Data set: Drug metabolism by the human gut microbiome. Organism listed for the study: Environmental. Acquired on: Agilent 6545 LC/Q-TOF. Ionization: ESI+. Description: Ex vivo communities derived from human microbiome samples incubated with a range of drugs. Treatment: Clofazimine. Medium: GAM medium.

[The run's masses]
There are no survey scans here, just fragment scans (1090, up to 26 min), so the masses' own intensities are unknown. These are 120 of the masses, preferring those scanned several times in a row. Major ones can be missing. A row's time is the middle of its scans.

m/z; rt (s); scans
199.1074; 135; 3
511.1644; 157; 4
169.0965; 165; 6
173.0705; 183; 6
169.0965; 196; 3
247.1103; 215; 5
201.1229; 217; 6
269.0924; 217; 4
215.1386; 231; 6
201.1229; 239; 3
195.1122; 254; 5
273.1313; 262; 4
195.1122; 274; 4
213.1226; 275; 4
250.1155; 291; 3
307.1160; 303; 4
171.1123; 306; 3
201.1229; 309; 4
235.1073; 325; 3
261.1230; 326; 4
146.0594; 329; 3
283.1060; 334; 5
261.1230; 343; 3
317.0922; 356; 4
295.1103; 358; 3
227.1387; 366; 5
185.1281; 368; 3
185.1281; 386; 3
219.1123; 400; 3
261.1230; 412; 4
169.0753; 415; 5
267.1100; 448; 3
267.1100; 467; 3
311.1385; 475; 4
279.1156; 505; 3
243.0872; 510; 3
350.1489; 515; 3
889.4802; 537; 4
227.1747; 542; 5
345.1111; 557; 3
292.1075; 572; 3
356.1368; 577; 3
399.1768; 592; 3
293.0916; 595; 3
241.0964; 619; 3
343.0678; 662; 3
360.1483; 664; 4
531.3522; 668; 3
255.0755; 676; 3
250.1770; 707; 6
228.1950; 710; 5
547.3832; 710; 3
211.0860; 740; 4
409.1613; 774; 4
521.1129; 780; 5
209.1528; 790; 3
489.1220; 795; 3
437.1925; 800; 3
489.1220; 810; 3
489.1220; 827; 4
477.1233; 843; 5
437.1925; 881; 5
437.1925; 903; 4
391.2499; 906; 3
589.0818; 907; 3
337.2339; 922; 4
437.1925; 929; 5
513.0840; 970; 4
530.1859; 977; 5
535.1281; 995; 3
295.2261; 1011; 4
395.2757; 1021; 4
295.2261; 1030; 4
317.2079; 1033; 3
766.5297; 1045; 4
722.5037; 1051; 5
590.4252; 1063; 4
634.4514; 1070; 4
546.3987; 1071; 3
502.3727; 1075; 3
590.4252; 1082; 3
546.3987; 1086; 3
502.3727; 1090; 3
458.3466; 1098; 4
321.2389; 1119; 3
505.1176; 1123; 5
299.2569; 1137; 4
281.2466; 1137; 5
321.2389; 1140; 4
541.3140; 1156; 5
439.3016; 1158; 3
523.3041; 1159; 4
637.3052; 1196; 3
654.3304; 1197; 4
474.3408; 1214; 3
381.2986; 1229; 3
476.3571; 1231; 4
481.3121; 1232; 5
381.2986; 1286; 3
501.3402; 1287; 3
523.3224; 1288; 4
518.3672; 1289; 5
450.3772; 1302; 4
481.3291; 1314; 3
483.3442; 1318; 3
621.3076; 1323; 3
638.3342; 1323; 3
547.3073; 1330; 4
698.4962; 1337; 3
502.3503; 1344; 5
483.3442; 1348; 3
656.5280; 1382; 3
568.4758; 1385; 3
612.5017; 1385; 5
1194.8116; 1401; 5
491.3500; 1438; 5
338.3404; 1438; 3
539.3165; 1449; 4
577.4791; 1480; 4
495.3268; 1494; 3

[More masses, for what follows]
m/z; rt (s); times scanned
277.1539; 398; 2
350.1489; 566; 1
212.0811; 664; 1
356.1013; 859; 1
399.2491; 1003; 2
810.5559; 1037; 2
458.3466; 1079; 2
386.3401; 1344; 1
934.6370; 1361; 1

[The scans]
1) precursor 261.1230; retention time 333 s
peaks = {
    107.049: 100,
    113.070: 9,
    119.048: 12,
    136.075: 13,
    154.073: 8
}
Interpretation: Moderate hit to cyclo(tyrosyl-prolyl), O=C1NC(Cc2ccc(O)cc2)C(=O)N2CCCC12; C14H16N2O3 as [M+H]+. The formula is firmer than the structure. Compound class: Organic acids and derivatives > Carboxylic acids and derivatives.
Peak formulas, by exact mass: 136.075 = C8H10NO+ (C6H7NO2 lost); 119.048 = C8H7O+ (C6H10N2O2 lost); 113.070 = C5H9N2O+ (C9H8O2 lost); 107.049 = C7H7O+ (C7H10N2O2 lost)

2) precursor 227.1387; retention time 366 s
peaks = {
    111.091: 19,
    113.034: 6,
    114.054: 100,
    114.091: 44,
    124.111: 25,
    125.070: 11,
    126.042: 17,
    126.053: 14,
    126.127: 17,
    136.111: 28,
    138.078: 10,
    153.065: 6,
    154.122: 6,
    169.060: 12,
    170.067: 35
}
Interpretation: [M+H]+ of C11H18N2O3; a weak lead is cyclo(L-Leu-L-4-Hyp), CC(C)CC1NC(=O)C2CC(O)CN2C1=O or something close to it.
Peak formulas, by exact mass: 170.067 = C7H10N2O3+•; 169.060 = C7H9N2O3+ (C4H10 lost); 154.122 = C9H16NO+ (C2H3NO2 lost); 153.065 = C7H9N2O2+ (C4H10O lost); 136.111 = C9H14N+ (C2H5NO3 lost); 126.127 = C8H16N+ (C3H3NO3 lost); 126.042 = C5H6N2O2+•; 125.070 = C6H9N2O+ (C5H10O2 lost); 124.111 = C8H14N+ (C3H5NO3 lost); 114.091 = C6H12NO+ (C5H7NO2 lost); 114.054 = C5H8NO2+ (C6H11NO lost); 113.034 = C4H5N2O2+ (C7H14O lost); 111.091 = C6H11N2+ (C5H8O3 lost)
Candidates for C11H18N2O3 [M+H]+, with the chance of each: cyclo(L-Leu-L-4-Hyp), CC(C)CC1NC(=O)C2CC(O)CN2C1=O 9%; CC(C)CC1NC(=O)C2C(O)CCN2C1=O 5%; other 86%

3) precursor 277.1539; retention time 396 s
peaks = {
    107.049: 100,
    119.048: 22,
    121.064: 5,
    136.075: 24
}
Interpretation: Formula C15H20N2O3, ion [M+H]+. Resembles Cyclo(Tyr-Leu) (CC(C)CC1NC(=O)C(Cc2ccc(O)cc2)NC1=O) but not peak for peak; possibly an isomer. Class: Organic acids and derivatives / Carboxylic acids and derivatives.
Peak formulas, by exact mass: 136.075 = C8H10NO+ (C7H11NO2 lost); 121.064 = C8H9O+ (C7H12N2O2 lost); 119.048 = C8H7O+ (C7H14N2O2 lost); 107.049 = C7H7O+ (C8H14N2O2 lost)

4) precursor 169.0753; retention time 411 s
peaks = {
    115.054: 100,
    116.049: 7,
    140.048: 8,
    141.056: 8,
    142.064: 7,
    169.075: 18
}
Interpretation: Neutral formula C11H8N2 ([M+H]+); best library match Norharman, SMILES c1cc2c(cn1)[nH]c1ccccc12. Belongs to Indoles and derivatives.
Peak formulas, by exact mass: 169.075 = precursor; 142.064 = C10H8N+ (HCN lost); 140.048 = C10H6N+ (CH3N lost); 116.049 = C8H6N+ (C3H3N lost); 115.054 = C9H7+ (C2H2N2 lost)

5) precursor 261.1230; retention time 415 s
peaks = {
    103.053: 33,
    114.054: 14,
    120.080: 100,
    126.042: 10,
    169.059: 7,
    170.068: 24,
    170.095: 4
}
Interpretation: C14H16N2O3, [M+H]+: cyclo(Phe-4-Hyp) or an isomer (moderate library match). O=C1NC(Cc2ccccc2)C(=O)N2CC(O)CC12. (Organic acids and derivatives / Carboxylic acids and derivatives).
Peak formulas, by exact mass: 170.068 = C7H10N2O3+•; 169.059 = C7H9N2O3+ (C7H8 lost); 120.080 = C8H10N+ (C6H7NO3 lost); 114.054 = C5H8NO2+ (C9H9NO lost); 103.053 = C8H7+ (C6H10N2O3 lost)

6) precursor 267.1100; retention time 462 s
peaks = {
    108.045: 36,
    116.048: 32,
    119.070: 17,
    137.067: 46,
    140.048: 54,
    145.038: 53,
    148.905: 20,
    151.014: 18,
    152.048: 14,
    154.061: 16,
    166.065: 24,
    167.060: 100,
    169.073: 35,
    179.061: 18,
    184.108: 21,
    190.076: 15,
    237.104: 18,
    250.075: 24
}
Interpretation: [M+Na]+ of C14H16N2O2; probably cyclo(L-Phe-D-Pro), O=C1NC(Cc2ccccc2)C(=O)N2CCCC12 or a near isomer. Likely class: Carboxylic acids and derivatives. This ion alone may not settle the call.
Peak formulas, by exact mass: 184.108 = C11H15NNa+ (C3HNO2 lost); 169.073 = C9H10N2Na+ (C5H6O2 lost); 167.060 = C11H7N2+; 166.065 = C12H8N+; 145.038 = C6H6N2NaO+ (C8H10O lost); 140.048 = C10H6N+ (C4H10NNaO2 lost); 116.048 = C8H6N+ (C6H10NNaO2 lost)

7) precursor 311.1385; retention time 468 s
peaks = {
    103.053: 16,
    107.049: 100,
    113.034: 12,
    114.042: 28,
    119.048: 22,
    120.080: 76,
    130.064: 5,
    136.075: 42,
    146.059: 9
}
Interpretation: [M+H]+ of C18H18N2O3; probably cyclo(L-Tyr-Phe), O=C1NC(Cc2ccc(O)cc2)C(=O)NC1Cc1ccccc1 or a near isomer. Likely class: Carboxylic acids and derivatives.
Peak formulas, by exact mass: 146.059 = C9H8NO+ (C9H11NO2 lost); 136.075 = C8H10NO+ (C10H9NO2 lost); 130.064 = C9H8N+ (C9H11NO3 lost); 120.080 = C8H10N+ (C10H9NO3 lost); 119.048 = C8H7O+ (C10H12N2O2 lost); 113.034 = C4H5N2O2+ (C14H14O lost); 107.049 = C7H7O+; 103.053 = C8H7+

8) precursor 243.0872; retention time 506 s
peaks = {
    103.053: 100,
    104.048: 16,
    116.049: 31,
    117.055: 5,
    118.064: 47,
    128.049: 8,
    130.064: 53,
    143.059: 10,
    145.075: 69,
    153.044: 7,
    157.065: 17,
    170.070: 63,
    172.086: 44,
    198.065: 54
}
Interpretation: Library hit: lumichrome; C12H10N4O2; [M+H]+; Cc1cc2nc3nc(O)nc(O)c3nc2cc1C. Class: Organoheterocyclic compounds > Pteridines and derivatives.
Peak formulas, by exact mass: 198.065 = C11H8N3O+ (CH3NO lost); 172.086 = C10H10N3+ (C2HNO2 lost); 170.070 = C10H8N3+ (C2H3NO2 lost); 145.075 = C9H9N2+ (C3H2N2O2 lost); 143.059 = C9H7N2+ (C3H4N2O2 lost); 130.064 = C9H8N+ (C3H3N3O2 lost); 128.049 = C9H6N+ (C3H5N3O2 lost); 118.064 = C8H8N+ (C4H3N3O2 lost); 116.049 = C8H6N+ (C4H5N3O2 lost); 104.048 = C7H6N+ (C5H5N3O2 lost); 103.053 = C8H7+ (C4H4N4O2 lost)

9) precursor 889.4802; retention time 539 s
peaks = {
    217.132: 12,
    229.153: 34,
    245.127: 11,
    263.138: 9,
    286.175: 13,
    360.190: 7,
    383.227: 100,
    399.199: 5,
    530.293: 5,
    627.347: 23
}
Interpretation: [M+H]+ of C46H64N8O10; a weak lead is CCC(C)C(NC(=O)C1CCCN1C(=O)CNC(=O)C1CCCN1C(=O)C(Cc1ccccc1)NC(=O)C1CCCN1C(=O)C(Cc1ccc(O)cc1)NC(=O)C(N)C(C)C)C(=O)O or something close to it. Likely class: Carboxylic acids and derivatives.
Peak formulas, by exact mass: 627.347 = C32H47N6O7+; 399.199 = C20H31O8+; 360.190 = C19H26N3O4+; 286.175 = C13H24N3O4+; 263.138 = C14H19N2O3+; 245.127 = C14H17N2O2+; 229.153 = C11H21N2O3+; 217.132 = C13H17N2O+
Candidates for C46H64N8O10 [M+H]+, with the chance of each: CCC(C)C(NC(=O)C1CCCN1C(=O)CNC(=O)C1CCCN1C(=O)C(Cc1ccccc1)NC(=O)C1CCCN1C(=O)C(Cc1ccc(O)cc1)NC(=O)C(N)C(C)C)C(=O)O 38%; other 62%

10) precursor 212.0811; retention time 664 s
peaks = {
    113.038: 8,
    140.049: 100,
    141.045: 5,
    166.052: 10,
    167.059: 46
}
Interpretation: Likely 9H-Pyrido[3,4-b]indole-1-carboxamide, NC(=O)c1nccc2c1[nH]c1ccccc12 (C12H9N3O, [M+H]+).
Peak formulas, by exact mass: 167.059 = C11H7N2+ (CH3NO lost); 166.052 = C11H6N2+•; 140.049 = C10H6N+ (C2H4N2O lost); 113.038 = C9H5+ (C3H5N3O lost)
Candidates for C12H9N3O [M+H]+, with the chance of each: 9H-Pyrido[3,4-b]indole-1-carboxamide, NC(=O)c1nccc2c1[nH]c1ccccc12 74%; other 26%

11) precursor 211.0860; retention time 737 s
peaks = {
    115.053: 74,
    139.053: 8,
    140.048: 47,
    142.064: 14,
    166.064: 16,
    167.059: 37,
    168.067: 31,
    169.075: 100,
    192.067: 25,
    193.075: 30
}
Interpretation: [M+H]+ of C13H10N2O; a weak lead is 1-acetyl beta carboline, CC(=O)c1nccc2c1[nH]c1ccccc12 or something close to it.
Peak formulas, by exact mass: 193.075 = C13H9N2+ (H2O lost); 192.067 = C13H8N2+•; 169.075 = C11H9N2+ (C2H2O lost); 168.067 = C11H8N2+•; 167.059 = C11H7N2+ (C2H4O lost); 166.064 = C12H8N+ (CH3NO lost); 142.064 = C10H8N+ (C3H3NO lost); 140.048 = C10H6N+ (C3H5NO lost); 139.053 = C11H7+ (C2H4N2O lost); 115.053 = C9H7+ (C4H4N2O lost)
Candidates for C13H10N2O [M+H]+, with the chance of each: 1-acetyl beta carboline, CC(=O)c1nccc2c1[nH]c1ccccc12 32%; 1-(1H-perimidin-2-yl)ethanone, CC(=O)C1=Nc2cccc3cccc(c23)N1 6%; 1-(9H-pyrido[3,4-b]indol-4-yl)ethanone, CC(=O)c1cncc2[nH]c3ccccc3c12 3%; other 59%

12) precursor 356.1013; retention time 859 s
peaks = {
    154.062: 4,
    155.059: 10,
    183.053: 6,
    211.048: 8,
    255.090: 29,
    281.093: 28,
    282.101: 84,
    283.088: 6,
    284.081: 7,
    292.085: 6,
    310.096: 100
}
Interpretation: [M+H]+ of C21H13N3O3; a weak lead is Pityriacitrin B, O=C(O)c1cc2c([nH]c3ccccc32)c(C(=O)c2c[nH]c3ccccc23)n1 or something close to it.
Peak formulas, by exact mass: 310.096 = C20H12N3O+ (CH2O2 lost); 284.081 = C18H10N3O+ (C3H4O2 lost); 282.101 = C19H12N3+ (C2H2O3 lost); 281.093 = C19H11N3+•; 255.090 = C18H11N2+ (C3H3NO3 lost)
Candidates for C21H13N3O3 [M+H]+, with the chance of each: Pityriacitrin B, O=C(O)c1cc2c([nH]c3ccccc32)c(C(=O)c2c[nH]c3ccccc23)n1 43%; O=C(O)c1cc2c([nH]c3ccccc32)c(=O)c(-c2c[nH]c3ccccc23)n1 10%; other 47%

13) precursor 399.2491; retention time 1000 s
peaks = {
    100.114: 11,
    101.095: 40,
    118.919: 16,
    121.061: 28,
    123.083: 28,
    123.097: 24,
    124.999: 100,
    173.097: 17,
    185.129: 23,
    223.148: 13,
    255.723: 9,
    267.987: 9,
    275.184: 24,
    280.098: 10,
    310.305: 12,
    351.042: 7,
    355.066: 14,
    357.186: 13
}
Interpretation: [M+H]+ of C18H39O7P; best candidate, uncertain: Tri(butoxyethyl)phosphate, CCCCOCCOP(=O)(OCCOCCCC)OCCOCCCC. Much of the strong signal is not assigned to this ion.

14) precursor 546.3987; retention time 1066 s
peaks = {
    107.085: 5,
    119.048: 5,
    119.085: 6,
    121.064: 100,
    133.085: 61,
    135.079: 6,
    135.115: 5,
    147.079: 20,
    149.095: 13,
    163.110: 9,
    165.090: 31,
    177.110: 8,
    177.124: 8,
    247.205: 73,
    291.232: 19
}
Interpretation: [M+NH4]+ of C29H52O8; best candidate, uncertain: CCCCCCCCCc1ccc(OCCOCCOCCOCCOCCOCCOCCO)cc1.
Peak formulas, by exact mass: 247.205 = C17H27O+; 165.090 = C10H13O2+; 163.110 = C11H15O+; 149.095 = C10H13O+; 147.079 = C10H11O+; 135.115 = C10H15+; 135.079 = C9H11O+; 121.064 = C8H9O+; 119.085 = C9H11+; 119.048 = C8H7O+; 107.085 = C8H11+
Candidates for C29H52O8 [M+NH4]+, with the chance of each: CCCCCCCCCc1ccc(OCCOCCOCCOCCOCCOCCOCCO)cc1 53%; CCCCCCCCCc1ccccc1OCCOCCOCCOCCOCCOCCOCCO 5%; other 42%

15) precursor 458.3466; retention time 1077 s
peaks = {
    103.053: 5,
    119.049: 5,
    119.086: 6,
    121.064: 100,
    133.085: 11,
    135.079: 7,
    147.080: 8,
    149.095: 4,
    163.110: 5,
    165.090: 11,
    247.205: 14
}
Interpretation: [M+NH4]+ of C25H44O6; best candidate, uncertain: CCCCCCCCCc1ccc(OCCOCCOCCOCCOCCO)cc1.
Peak formulas, by exact mass: 247.205 = C17H27O+; 165.090 = C10H13O2+; 149.095 = C10H13O+; 147.080 = C10H11O+; 135.079 = C9H11O+; 121.064 = C8H9O+; 119.086 = C9H11+; 119.049 = C8H7O+; 103.053 = C8H7+
Candidates for C25H44O6 [M+NH4]+, with the chance of each: CCCCCCCCCc1ccc(OCCOCCOCCOCCOCCO)cc1 64%; other 36%

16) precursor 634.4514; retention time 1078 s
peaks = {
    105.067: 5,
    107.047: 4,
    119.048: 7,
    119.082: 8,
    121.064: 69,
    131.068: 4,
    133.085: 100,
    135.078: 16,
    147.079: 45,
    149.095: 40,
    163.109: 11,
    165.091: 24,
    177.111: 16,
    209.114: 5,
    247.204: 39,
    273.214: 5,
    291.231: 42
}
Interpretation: [M+NH4]+ of C33H60O10; best candidate, uncertain: Nonoxynol-9, CCCCCCCCCc1ccc(OCCOCCOCCOCCOCCOCCOCCOCCOCCO)cc1. Likely class: Phenol ethers.
Peak formulas, by exact mass: 291.231 = C19H31O2+; 247.204 = C17H27O+; 177.111 = C8H17O4+; 165.091 = C10H13O2+; 149.095 = C10H13O+; 133.085 = C6H13O3+; 121.064 = C8H9O+; 119.048 = C8H7O+
Candidates for C33H60O10 [M+NH4]+, with the chance of each: Nonoxynol-9, CCCCCCCCCc1ccc(OCCOCCOCCOCCOCCOCCOCCOCCOCCO)cc1 63%; CCC(C)CC(C)(CC)c1ccc(OCCOCCOCCOCCOCCOCCOCCOCCOCCO)cc1 6%; CCC(C)CCC(CC)c1ccc(OCCOCCOCCOCCOCCOCCOCCOCCOCCO)cc1 5%; CCCCCCC(C)(C)c1ccc(OCCOCCOCCOCCOCCOCCOCCOCCOCCO)cc1 4%; other 22%

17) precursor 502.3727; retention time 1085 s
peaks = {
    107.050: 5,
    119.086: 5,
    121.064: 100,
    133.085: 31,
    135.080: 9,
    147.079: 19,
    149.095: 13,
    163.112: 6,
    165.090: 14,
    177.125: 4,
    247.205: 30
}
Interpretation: [M+NH4]+ of C27H48O7; best candidate, uncertain: CCCCCCCCCc1ccc(OCCOCCOCCOCCOCCOCCO)cc1. Likely class: Phenol ethers.
Peak formulas, by exact mass: 247.205 = C17H27O+; 165.090 = C10H13O2+; 149.095 = C10H13O+; 135.080 = C9H11O+; 121.064 = C8H9O+; 119.086 = C9H11+; 107.050 = C7H7O+
Candidates for C27H48O7 [M+NH4]+, with the chance of each: CCCCCCCCCc1ccc(OCCOCCOCCOCCOCCOCCO)cc1 64%; other 36%

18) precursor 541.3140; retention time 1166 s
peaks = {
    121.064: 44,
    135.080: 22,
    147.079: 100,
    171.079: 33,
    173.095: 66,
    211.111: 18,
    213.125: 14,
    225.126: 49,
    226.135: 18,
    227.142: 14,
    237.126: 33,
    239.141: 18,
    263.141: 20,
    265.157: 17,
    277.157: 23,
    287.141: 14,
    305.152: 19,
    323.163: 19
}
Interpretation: [M+H]+ of C32H44O7; best candidate, uncertain: Ciclesonide, CC(C)C(=O)OCC(=O)C12OC(C3CCCCC3)OC1CC1C3CCC4=CC(=O)C=CC4(C)C3C(O)CC12C. Likely class: Steroids and steroid derivatives.
Peak formulas, by exact mass: 323.163 = C21H23O3+; 305.152 = C21H21O2+; 287.141 = C21H19O+; 277.157 = C20H21O+; 265.157 = C19H21O+; 239.141 = C17H19O+; 237.126 = C17H17O+; 227.142 = C16H19O+; 226.135 = C16H18O+•; 225.126 = C16H17O+; 211.111 = C15H15O+; 173.095 = C12H13O+; 171.079 = C12H11O+; 147.079 = C10H11O+; 135.080 = C9H11O+; 121.064 = C8H9O+
Candidates, with the chance of each: Ciclesonide, CC(C)C(=O)OCC(=O)C12OC(C3CCCCC3)OC1CC1C3CCC4=CC(=O)C=CC4(C)C3C(O)CC12C as [M+H]+ 66%; CC(=O)C12OC(C3CCCCC3)OC1CC1C3CCC4=CC(=O)C(OC(=O)C(C)C)=CC4(C)C3C(O)CC12C as [M+H]+ 7%; CCCCCCOC(=O)OCC(=O)C12OC(CCC)OC1CC1C3CC=C4CC(=O)C=CC4(C)C3C(O)CC12C as [M+H-H2O]+ 5%; CC(C)C(=O)OCC(=O)C1C2CC3C4CCC5=CC(=O)C=C(OC(C6CCCCC6)O2)C5(C)C4C(O)CC31C as [M+H]+ 5%; other 17%

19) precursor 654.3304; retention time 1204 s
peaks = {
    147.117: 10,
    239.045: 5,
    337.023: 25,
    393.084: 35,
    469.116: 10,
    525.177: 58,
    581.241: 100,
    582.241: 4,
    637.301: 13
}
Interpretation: Likely CC(C)(C)c1ccc(OP2(=O)OCC3(CO2)COP(=O)(Oc2ccc(C(C)(C)C)cc2C(C)(C)C)OC3)c(C(C)(C)C)c1 (C33H50O8P2, [M+NH4]+). Likely class: Organic phosphoric acids and derivatives.
Peak formulas, by exact mass: 637.301 = C33H51O8P2+ (NH3 lost); 581.241 = C29H43O8P2+ (C4H11N lost); 525.177 = C25H35O8P2+ (C8H19N lost); 469.116 = C21H27O8P2+ (C12H27N lost); 393.084 = C15H23O8P2+; 337.023 = C11H15O8P2+; 239.045 = C11H12O4P+; 147.117 = C11H15+
Candidates for C33H50O8P2 [M+NH4]+, with the chance of each: CC(C)(C)c1ccc(OP2(=O)OCC3(CO2)COP(=O)(Oc2ccc(C(C)(C)C)cc2C(C)(C)C)OC3)c(C(C)(C)C)c1 72%; other 28%

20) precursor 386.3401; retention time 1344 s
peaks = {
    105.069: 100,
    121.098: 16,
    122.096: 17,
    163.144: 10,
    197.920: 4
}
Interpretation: A weak lead: FA 18:1 amide of phenethylamine, C26H43NO, [M+H]+.
Peak formulas, by exact mass: 122.096 = C8H12N+; 105.069 = C8H9+

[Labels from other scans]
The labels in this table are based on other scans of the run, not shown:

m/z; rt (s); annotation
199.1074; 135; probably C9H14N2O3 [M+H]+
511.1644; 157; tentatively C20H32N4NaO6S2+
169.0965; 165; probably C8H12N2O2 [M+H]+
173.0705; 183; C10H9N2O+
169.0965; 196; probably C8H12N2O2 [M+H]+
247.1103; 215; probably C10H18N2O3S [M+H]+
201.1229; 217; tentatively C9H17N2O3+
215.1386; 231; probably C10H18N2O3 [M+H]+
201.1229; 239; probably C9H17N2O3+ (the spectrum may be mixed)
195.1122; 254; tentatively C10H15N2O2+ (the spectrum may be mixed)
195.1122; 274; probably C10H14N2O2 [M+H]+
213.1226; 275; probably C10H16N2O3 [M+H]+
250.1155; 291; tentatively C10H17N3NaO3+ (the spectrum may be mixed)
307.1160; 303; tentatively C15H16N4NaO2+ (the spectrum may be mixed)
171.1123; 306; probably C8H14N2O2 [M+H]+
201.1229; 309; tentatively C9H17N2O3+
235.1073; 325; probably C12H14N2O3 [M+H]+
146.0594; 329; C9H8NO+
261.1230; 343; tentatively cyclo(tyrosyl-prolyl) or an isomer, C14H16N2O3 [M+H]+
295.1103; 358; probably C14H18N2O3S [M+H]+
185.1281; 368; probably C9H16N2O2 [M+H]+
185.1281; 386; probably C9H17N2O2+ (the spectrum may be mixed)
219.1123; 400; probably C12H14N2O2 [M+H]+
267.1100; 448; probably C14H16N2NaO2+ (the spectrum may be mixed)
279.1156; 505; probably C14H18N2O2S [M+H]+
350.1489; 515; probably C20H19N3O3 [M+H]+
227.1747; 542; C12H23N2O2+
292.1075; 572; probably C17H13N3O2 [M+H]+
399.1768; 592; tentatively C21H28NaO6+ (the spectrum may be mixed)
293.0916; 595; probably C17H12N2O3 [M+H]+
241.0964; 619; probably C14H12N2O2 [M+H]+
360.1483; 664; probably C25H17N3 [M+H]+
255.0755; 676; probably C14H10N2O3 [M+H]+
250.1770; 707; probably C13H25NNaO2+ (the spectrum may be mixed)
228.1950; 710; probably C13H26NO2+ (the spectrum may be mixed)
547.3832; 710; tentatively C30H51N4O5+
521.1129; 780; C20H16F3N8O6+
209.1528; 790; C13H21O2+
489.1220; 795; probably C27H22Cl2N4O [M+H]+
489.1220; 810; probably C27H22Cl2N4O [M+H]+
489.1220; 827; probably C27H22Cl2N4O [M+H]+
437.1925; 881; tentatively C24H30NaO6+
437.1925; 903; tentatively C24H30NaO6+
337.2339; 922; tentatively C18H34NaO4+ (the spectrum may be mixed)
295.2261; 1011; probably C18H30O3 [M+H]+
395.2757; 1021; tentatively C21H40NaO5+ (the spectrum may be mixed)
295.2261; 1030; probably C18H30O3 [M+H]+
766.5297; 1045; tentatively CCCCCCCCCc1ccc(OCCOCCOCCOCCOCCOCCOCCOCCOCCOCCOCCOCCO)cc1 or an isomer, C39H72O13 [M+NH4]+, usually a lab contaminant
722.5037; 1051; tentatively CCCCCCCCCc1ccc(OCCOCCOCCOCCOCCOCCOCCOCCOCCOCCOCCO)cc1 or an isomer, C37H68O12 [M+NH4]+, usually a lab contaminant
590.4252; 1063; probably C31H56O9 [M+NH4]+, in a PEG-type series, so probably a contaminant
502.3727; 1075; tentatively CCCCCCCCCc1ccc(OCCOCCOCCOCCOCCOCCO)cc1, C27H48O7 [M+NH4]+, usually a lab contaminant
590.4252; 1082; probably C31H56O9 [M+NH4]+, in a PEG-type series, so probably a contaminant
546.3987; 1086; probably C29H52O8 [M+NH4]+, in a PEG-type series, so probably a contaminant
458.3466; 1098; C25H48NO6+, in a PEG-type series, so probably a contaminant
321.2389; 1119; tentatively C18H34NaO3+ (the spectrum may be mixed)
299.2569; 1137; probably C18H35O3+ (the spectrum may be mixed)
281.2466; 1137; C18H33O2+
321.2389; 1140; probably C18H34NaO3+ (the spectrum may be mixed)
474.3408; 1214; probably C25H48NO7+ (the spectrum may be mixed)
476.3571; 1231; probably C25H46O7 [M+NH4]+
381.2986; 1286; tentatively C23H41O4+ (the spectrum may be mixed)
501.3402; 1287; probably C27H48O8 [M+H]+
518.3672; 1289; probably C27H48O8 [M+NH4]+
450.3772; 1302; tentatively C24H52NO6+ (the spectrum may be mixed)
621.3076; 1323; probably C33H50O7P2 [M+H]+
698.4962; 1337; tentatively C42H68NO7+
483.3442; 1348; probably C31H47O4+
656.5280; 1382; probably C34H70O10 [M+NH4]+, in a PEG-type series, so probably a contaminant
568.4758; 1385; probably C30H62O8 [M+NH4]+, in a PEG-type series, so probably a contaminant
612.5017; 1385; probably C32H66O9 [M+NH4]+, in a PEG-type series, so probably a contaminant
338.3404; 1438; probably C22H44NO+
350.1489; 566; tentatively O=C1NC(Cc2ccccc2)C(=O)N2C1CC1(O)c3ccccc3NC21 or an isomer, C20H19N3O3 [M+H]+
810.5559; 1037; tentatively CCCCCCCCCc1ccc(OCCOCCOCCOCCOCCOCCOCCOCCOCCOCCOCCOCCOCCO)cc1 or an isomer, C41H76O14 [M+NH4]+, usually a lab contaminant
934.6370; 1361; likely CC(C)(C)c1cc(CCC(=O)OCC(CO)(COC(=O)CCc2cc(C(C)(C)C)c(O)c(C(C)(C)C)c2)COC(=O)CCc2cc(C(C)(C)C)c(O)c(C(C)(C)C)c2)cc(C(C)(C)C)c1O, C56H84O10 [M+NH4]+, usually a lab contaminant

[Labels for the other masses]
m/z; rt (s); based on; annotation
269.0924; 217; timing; probably [M+Na]+ of the molecule that gives 247.1103 (C10H18N2O3S)
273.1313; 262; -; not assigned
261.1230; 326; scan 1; tentatively cyclo(tyrosyl-prolyl) or an isomer, C14H16N2O3 [M+H]+
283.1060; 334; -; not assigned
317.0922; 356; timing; probably [M+Na]+ of the molecule that gives 295.1103 (C14H18N2O3S)
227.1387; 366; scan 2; tentatively cyclo(L-Leu-L-4-Hyp) or an isomer, C11H18N2O3 [M+H]+
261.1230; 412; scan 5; tentatively cyclo(Phe-4-Hyp) or an isomer, C14H16N2O3 [M+H]+
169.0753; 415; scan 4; putatively Norharman, C11H8N2 [M+H]+
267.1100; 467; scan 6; likely cyclo(L-Phe-D-Pro) or an isomer, C14H16N2O2 [M+Na]+
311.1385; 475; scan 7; likely cyclo(L-Tyr-Phe) or an isomer, C18H18N2O3 [M+H]+
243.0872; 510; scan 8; putatively lumichrome, C12H10N4O2 [M+H]+
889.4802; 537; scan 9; tentatively CCC(C)C(NC(=O)C1CCCN1C(=O)CNC(=O)C1CCCN1C(=O)C(Cc1ccccc1)NC(=O)C1CCCN1C(=O)C(Cc1ccc(O)cc1)NC(=O)C(N)C(C)C)C(=O)O or an isomer, C46H64N8O10 [M+H]+
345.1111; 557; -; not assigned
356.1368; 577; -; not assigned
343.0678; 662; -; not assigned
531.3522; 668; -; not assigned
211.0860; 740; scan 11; tentatively 1-acetyl beta carboline or an isomer, C13H10N2O [M+H]+
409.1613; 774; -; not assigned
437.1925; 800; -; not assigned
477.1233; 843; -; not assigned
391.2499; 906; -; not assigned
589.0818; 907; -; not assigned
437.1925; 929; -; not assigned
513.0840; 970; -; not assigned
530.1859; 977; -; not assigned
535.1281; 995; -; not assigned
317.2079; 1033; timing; probably [M+Na]+ of the molecule that gives 295.2261 (C18H30O3)
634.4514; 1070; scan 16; tentatively Nonoxynol-9, C33H60O10 [M+NH4]+, usually a lab contaminant
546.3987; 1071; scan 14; tentatively CCCCCCCCCc1ccc(OCCOCCOCCOCCOCCOCCOCCO)cc1, C29H52O8 [M+NH4]+, usually a lab contaminant
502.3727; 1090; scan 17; tentatively CCCCCCCCCc1ccc(OCCOCCOCCOCCOCCOCCO)cc1, C27H48O7 [M+NH4]+, usually a lab contaminant
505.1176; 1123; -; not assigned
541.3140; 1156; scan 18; tentatively Ciclesonide, C32H44O7 [M+H]+
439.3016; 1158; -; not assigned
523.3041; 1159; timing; probably [M+H-H2O]+ of the molecule that gives 541.3140 (tentatively Ciclesonide)
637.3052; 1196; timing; probably [M+H]+ of the molecule that gives 654.3304 (C33H50O8P2), usually a lab contaminant
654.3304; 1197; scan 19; likely CC(C)(C)c1ccc(OP2(=O)OCC3(CO2)COP(=O)(Oc2ccc(C(C)(C)C)cc2C(C)(C)C)OC3)c(C(C)(C)C)c1, C33H50O8P2 [M+NH4]+, usually a lab contaminant
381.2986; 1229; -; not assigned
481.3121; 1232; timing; probably [M+Na]+ of the molecule that gives 476.3571 (C25H46O7)
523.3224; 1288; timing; probably [M+Na]+ of the molecule that gives 501.3402 (C27H48O8)
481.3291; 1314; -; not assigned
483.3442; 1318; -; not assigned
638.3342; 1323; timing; probably [M+NH4]+ of the molecule that gives 621.3076 (C33H50O7P2)
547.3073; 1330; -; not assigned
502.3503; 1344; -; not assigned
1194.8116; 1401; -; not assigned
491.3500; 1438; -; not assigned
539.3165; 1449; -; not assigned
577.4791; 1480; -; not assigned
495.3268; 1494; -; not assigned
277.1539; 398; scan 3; tentatively Cyclo(Tyr-Leu) or an isomer, C15H20N2O3 [M+H]+
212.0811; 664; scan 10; likely 9H-Pyrido[3,4-b]indole-1-carboxamide, C12H9N3O [M+H]+
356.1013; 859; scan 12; tentatively Pityriacitrin B or an isomer, C21H13N3O3 [M+H]+
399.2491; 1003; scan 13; tentatively Tri(butoxyethyl)phosphate, C18H39O7P [M+H]+ (the spectrum may be mixed), usually a lab contaminant
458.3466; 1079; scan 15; tentatively CCCCCCCCCc1ccc(OCCOCCOCCOCCOCCO)cc1, C25H44O6 [M+NH4]+, usually a lab contaminant
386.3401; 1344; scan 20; tentatively FA 18:1 amide of phenethylamine, C26H43NO [M+H]+

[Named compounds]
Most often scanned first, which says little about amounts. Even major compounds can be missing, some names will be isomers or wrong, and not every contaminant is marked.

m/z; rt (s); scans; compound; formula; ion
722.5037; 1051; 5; tentatively CCCCCCCCCc1ccc(OCCOCCOCCOCCOCCOCCOCCOCCOCCOCCOCCO)cc1 or an isomer, usually a lab contaminant; C37H68O12; [M+NH4]+
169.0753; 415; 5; putatively Norharman; C11H8N2; [M+H]+
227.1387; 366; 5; tentatively cyclo(L-Leu-L-4-Hyp) or an isomer; C11H18N2O3; [M+H]+
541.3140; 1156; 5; tentatively Ciclesonide; C32H44O7; [M+H]+
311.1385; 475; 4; likely cyclo(L-Tyr-Phe) or an isomer; C18H18N2O3; [M+H]+
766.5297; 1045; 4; tentatively CCCCCCCCCc1ccc(OCCOCCOCCOCCOCCOCCOCCOCCOCCOCCOCCOCCO)cc1 or an isomer, usually a lab contaminant; C39H72O13; [M+NH4]+
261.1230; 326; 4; tentatively cyclo(tyrosyl-prolyl) or an isomer; C14H16N2O3; [M+H]+
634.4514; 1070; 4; tentatively Nonoxynol-9, usually a lab contaminant; C33H60O10; [M+NH4]+
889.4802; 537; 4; tentatively CCC(C)C(NC(=O)C1CCCN1C(=O)CNC(=O)C1CCCN1C(=O)C(Cc1ccccc1)NC(=O)C1CCCN1C(=O)C(Cc1ccc(O)cc1)NC(=O)C(N)C(C)C)C(=O)O or an isomer; C46H64N8O10; [M+H]+
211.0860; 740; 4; tentatively 1-acetyl beta carboline or an isomer; C13H10N2O; [M+H]+
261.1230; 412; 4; tentatively cyclo(Phe-4-Hyp) or an isomer; C14H16N2O3; [M+H]+
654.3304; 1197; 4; likely CC(C)(C)c1ccc(OP2(=O)OCC3(CO2)COP(=O)(Oc2ccc(C(C)(C)C)cc2C(C)(C)C)OC3)c(C(C)(C)C)c1, usually a lab contaminant; C33H50O8P2; [M+NH4]+
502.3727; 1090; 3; tentatively CCCCCCCCCc1ccc(OCCOCCOCCOCCOCCOCCO)cc1, usually a lab contaminant; C27H48O7; [M+NH4]+
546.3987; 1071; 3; tentatively CCCCCCCCCc1ccc(OCCOCCOCCOCCOCCOCCOCCO)cc1, usually a lab contaminant; C29H52O8; [M+NH4]+
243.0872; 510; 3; putatively lumichrome; C12H10N4O2; [M+H]+
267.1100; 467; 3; likely cyclo(L-Phe-D-Pro) or an isomer; C14H16N2O2; [M+Na]+
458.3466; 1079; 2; tentatively CCCCCCCCCc1ccc(OCCOCCOCCOCCOCCO)cc1, usually a lab contaminant; C25H44O6; [M+NH4]+
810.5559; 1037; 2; tentatively CCCCCCCCCc1ccc(OCCOCCOCCOCCOCCOCCOCCOCCOCCOCCOCCOCCOCCO)cc1 or an isomer, usually a lab contaminant; C41H76O14; [M+NH4]+
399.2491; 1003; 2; tentatively Tri(butoxyethyl)phosphate (the spectrum may be mixed), usually a lab contaminant; C18H39O7P; [M+H]+
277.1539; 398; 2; tentatively Cyclo(Tyr-Leu) or an isomer; C15H20N2O3; [M+H]+
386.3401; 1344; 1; tentatively FA 18:1 amide of phenethylamine; C26H43NO; [M+H]+
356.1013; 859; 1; tentatively Pityriacitrin B or an isomer; C21H13N3O3; [M+H]+
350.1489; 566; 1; tentatively O=C1NC(Cc2ccccc2)C(=O)N2C1CC1(O)c3ccccc3NC21 or an isomer; C20H19N3O3; [M+H]+
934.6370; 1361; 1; likely CC(C)(C)c1cc(CCC(=O)OCC(CO)(COC(=O)CCc2cc(C(C)(C)C)c(O)c(C(C)(C)C)c2)COC(=O)CCc2cc(C(C)(C)C)c(O)c(C(C)(C)C)c2)cc(C(C)(C)C)c1O, usually a lab contaminant; C56H84O10; [M+NH4]+
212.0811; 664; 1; likely 9H-Pyrido[3,4-b]indole-1-carboxamide; C12H9N3O; [M+H]+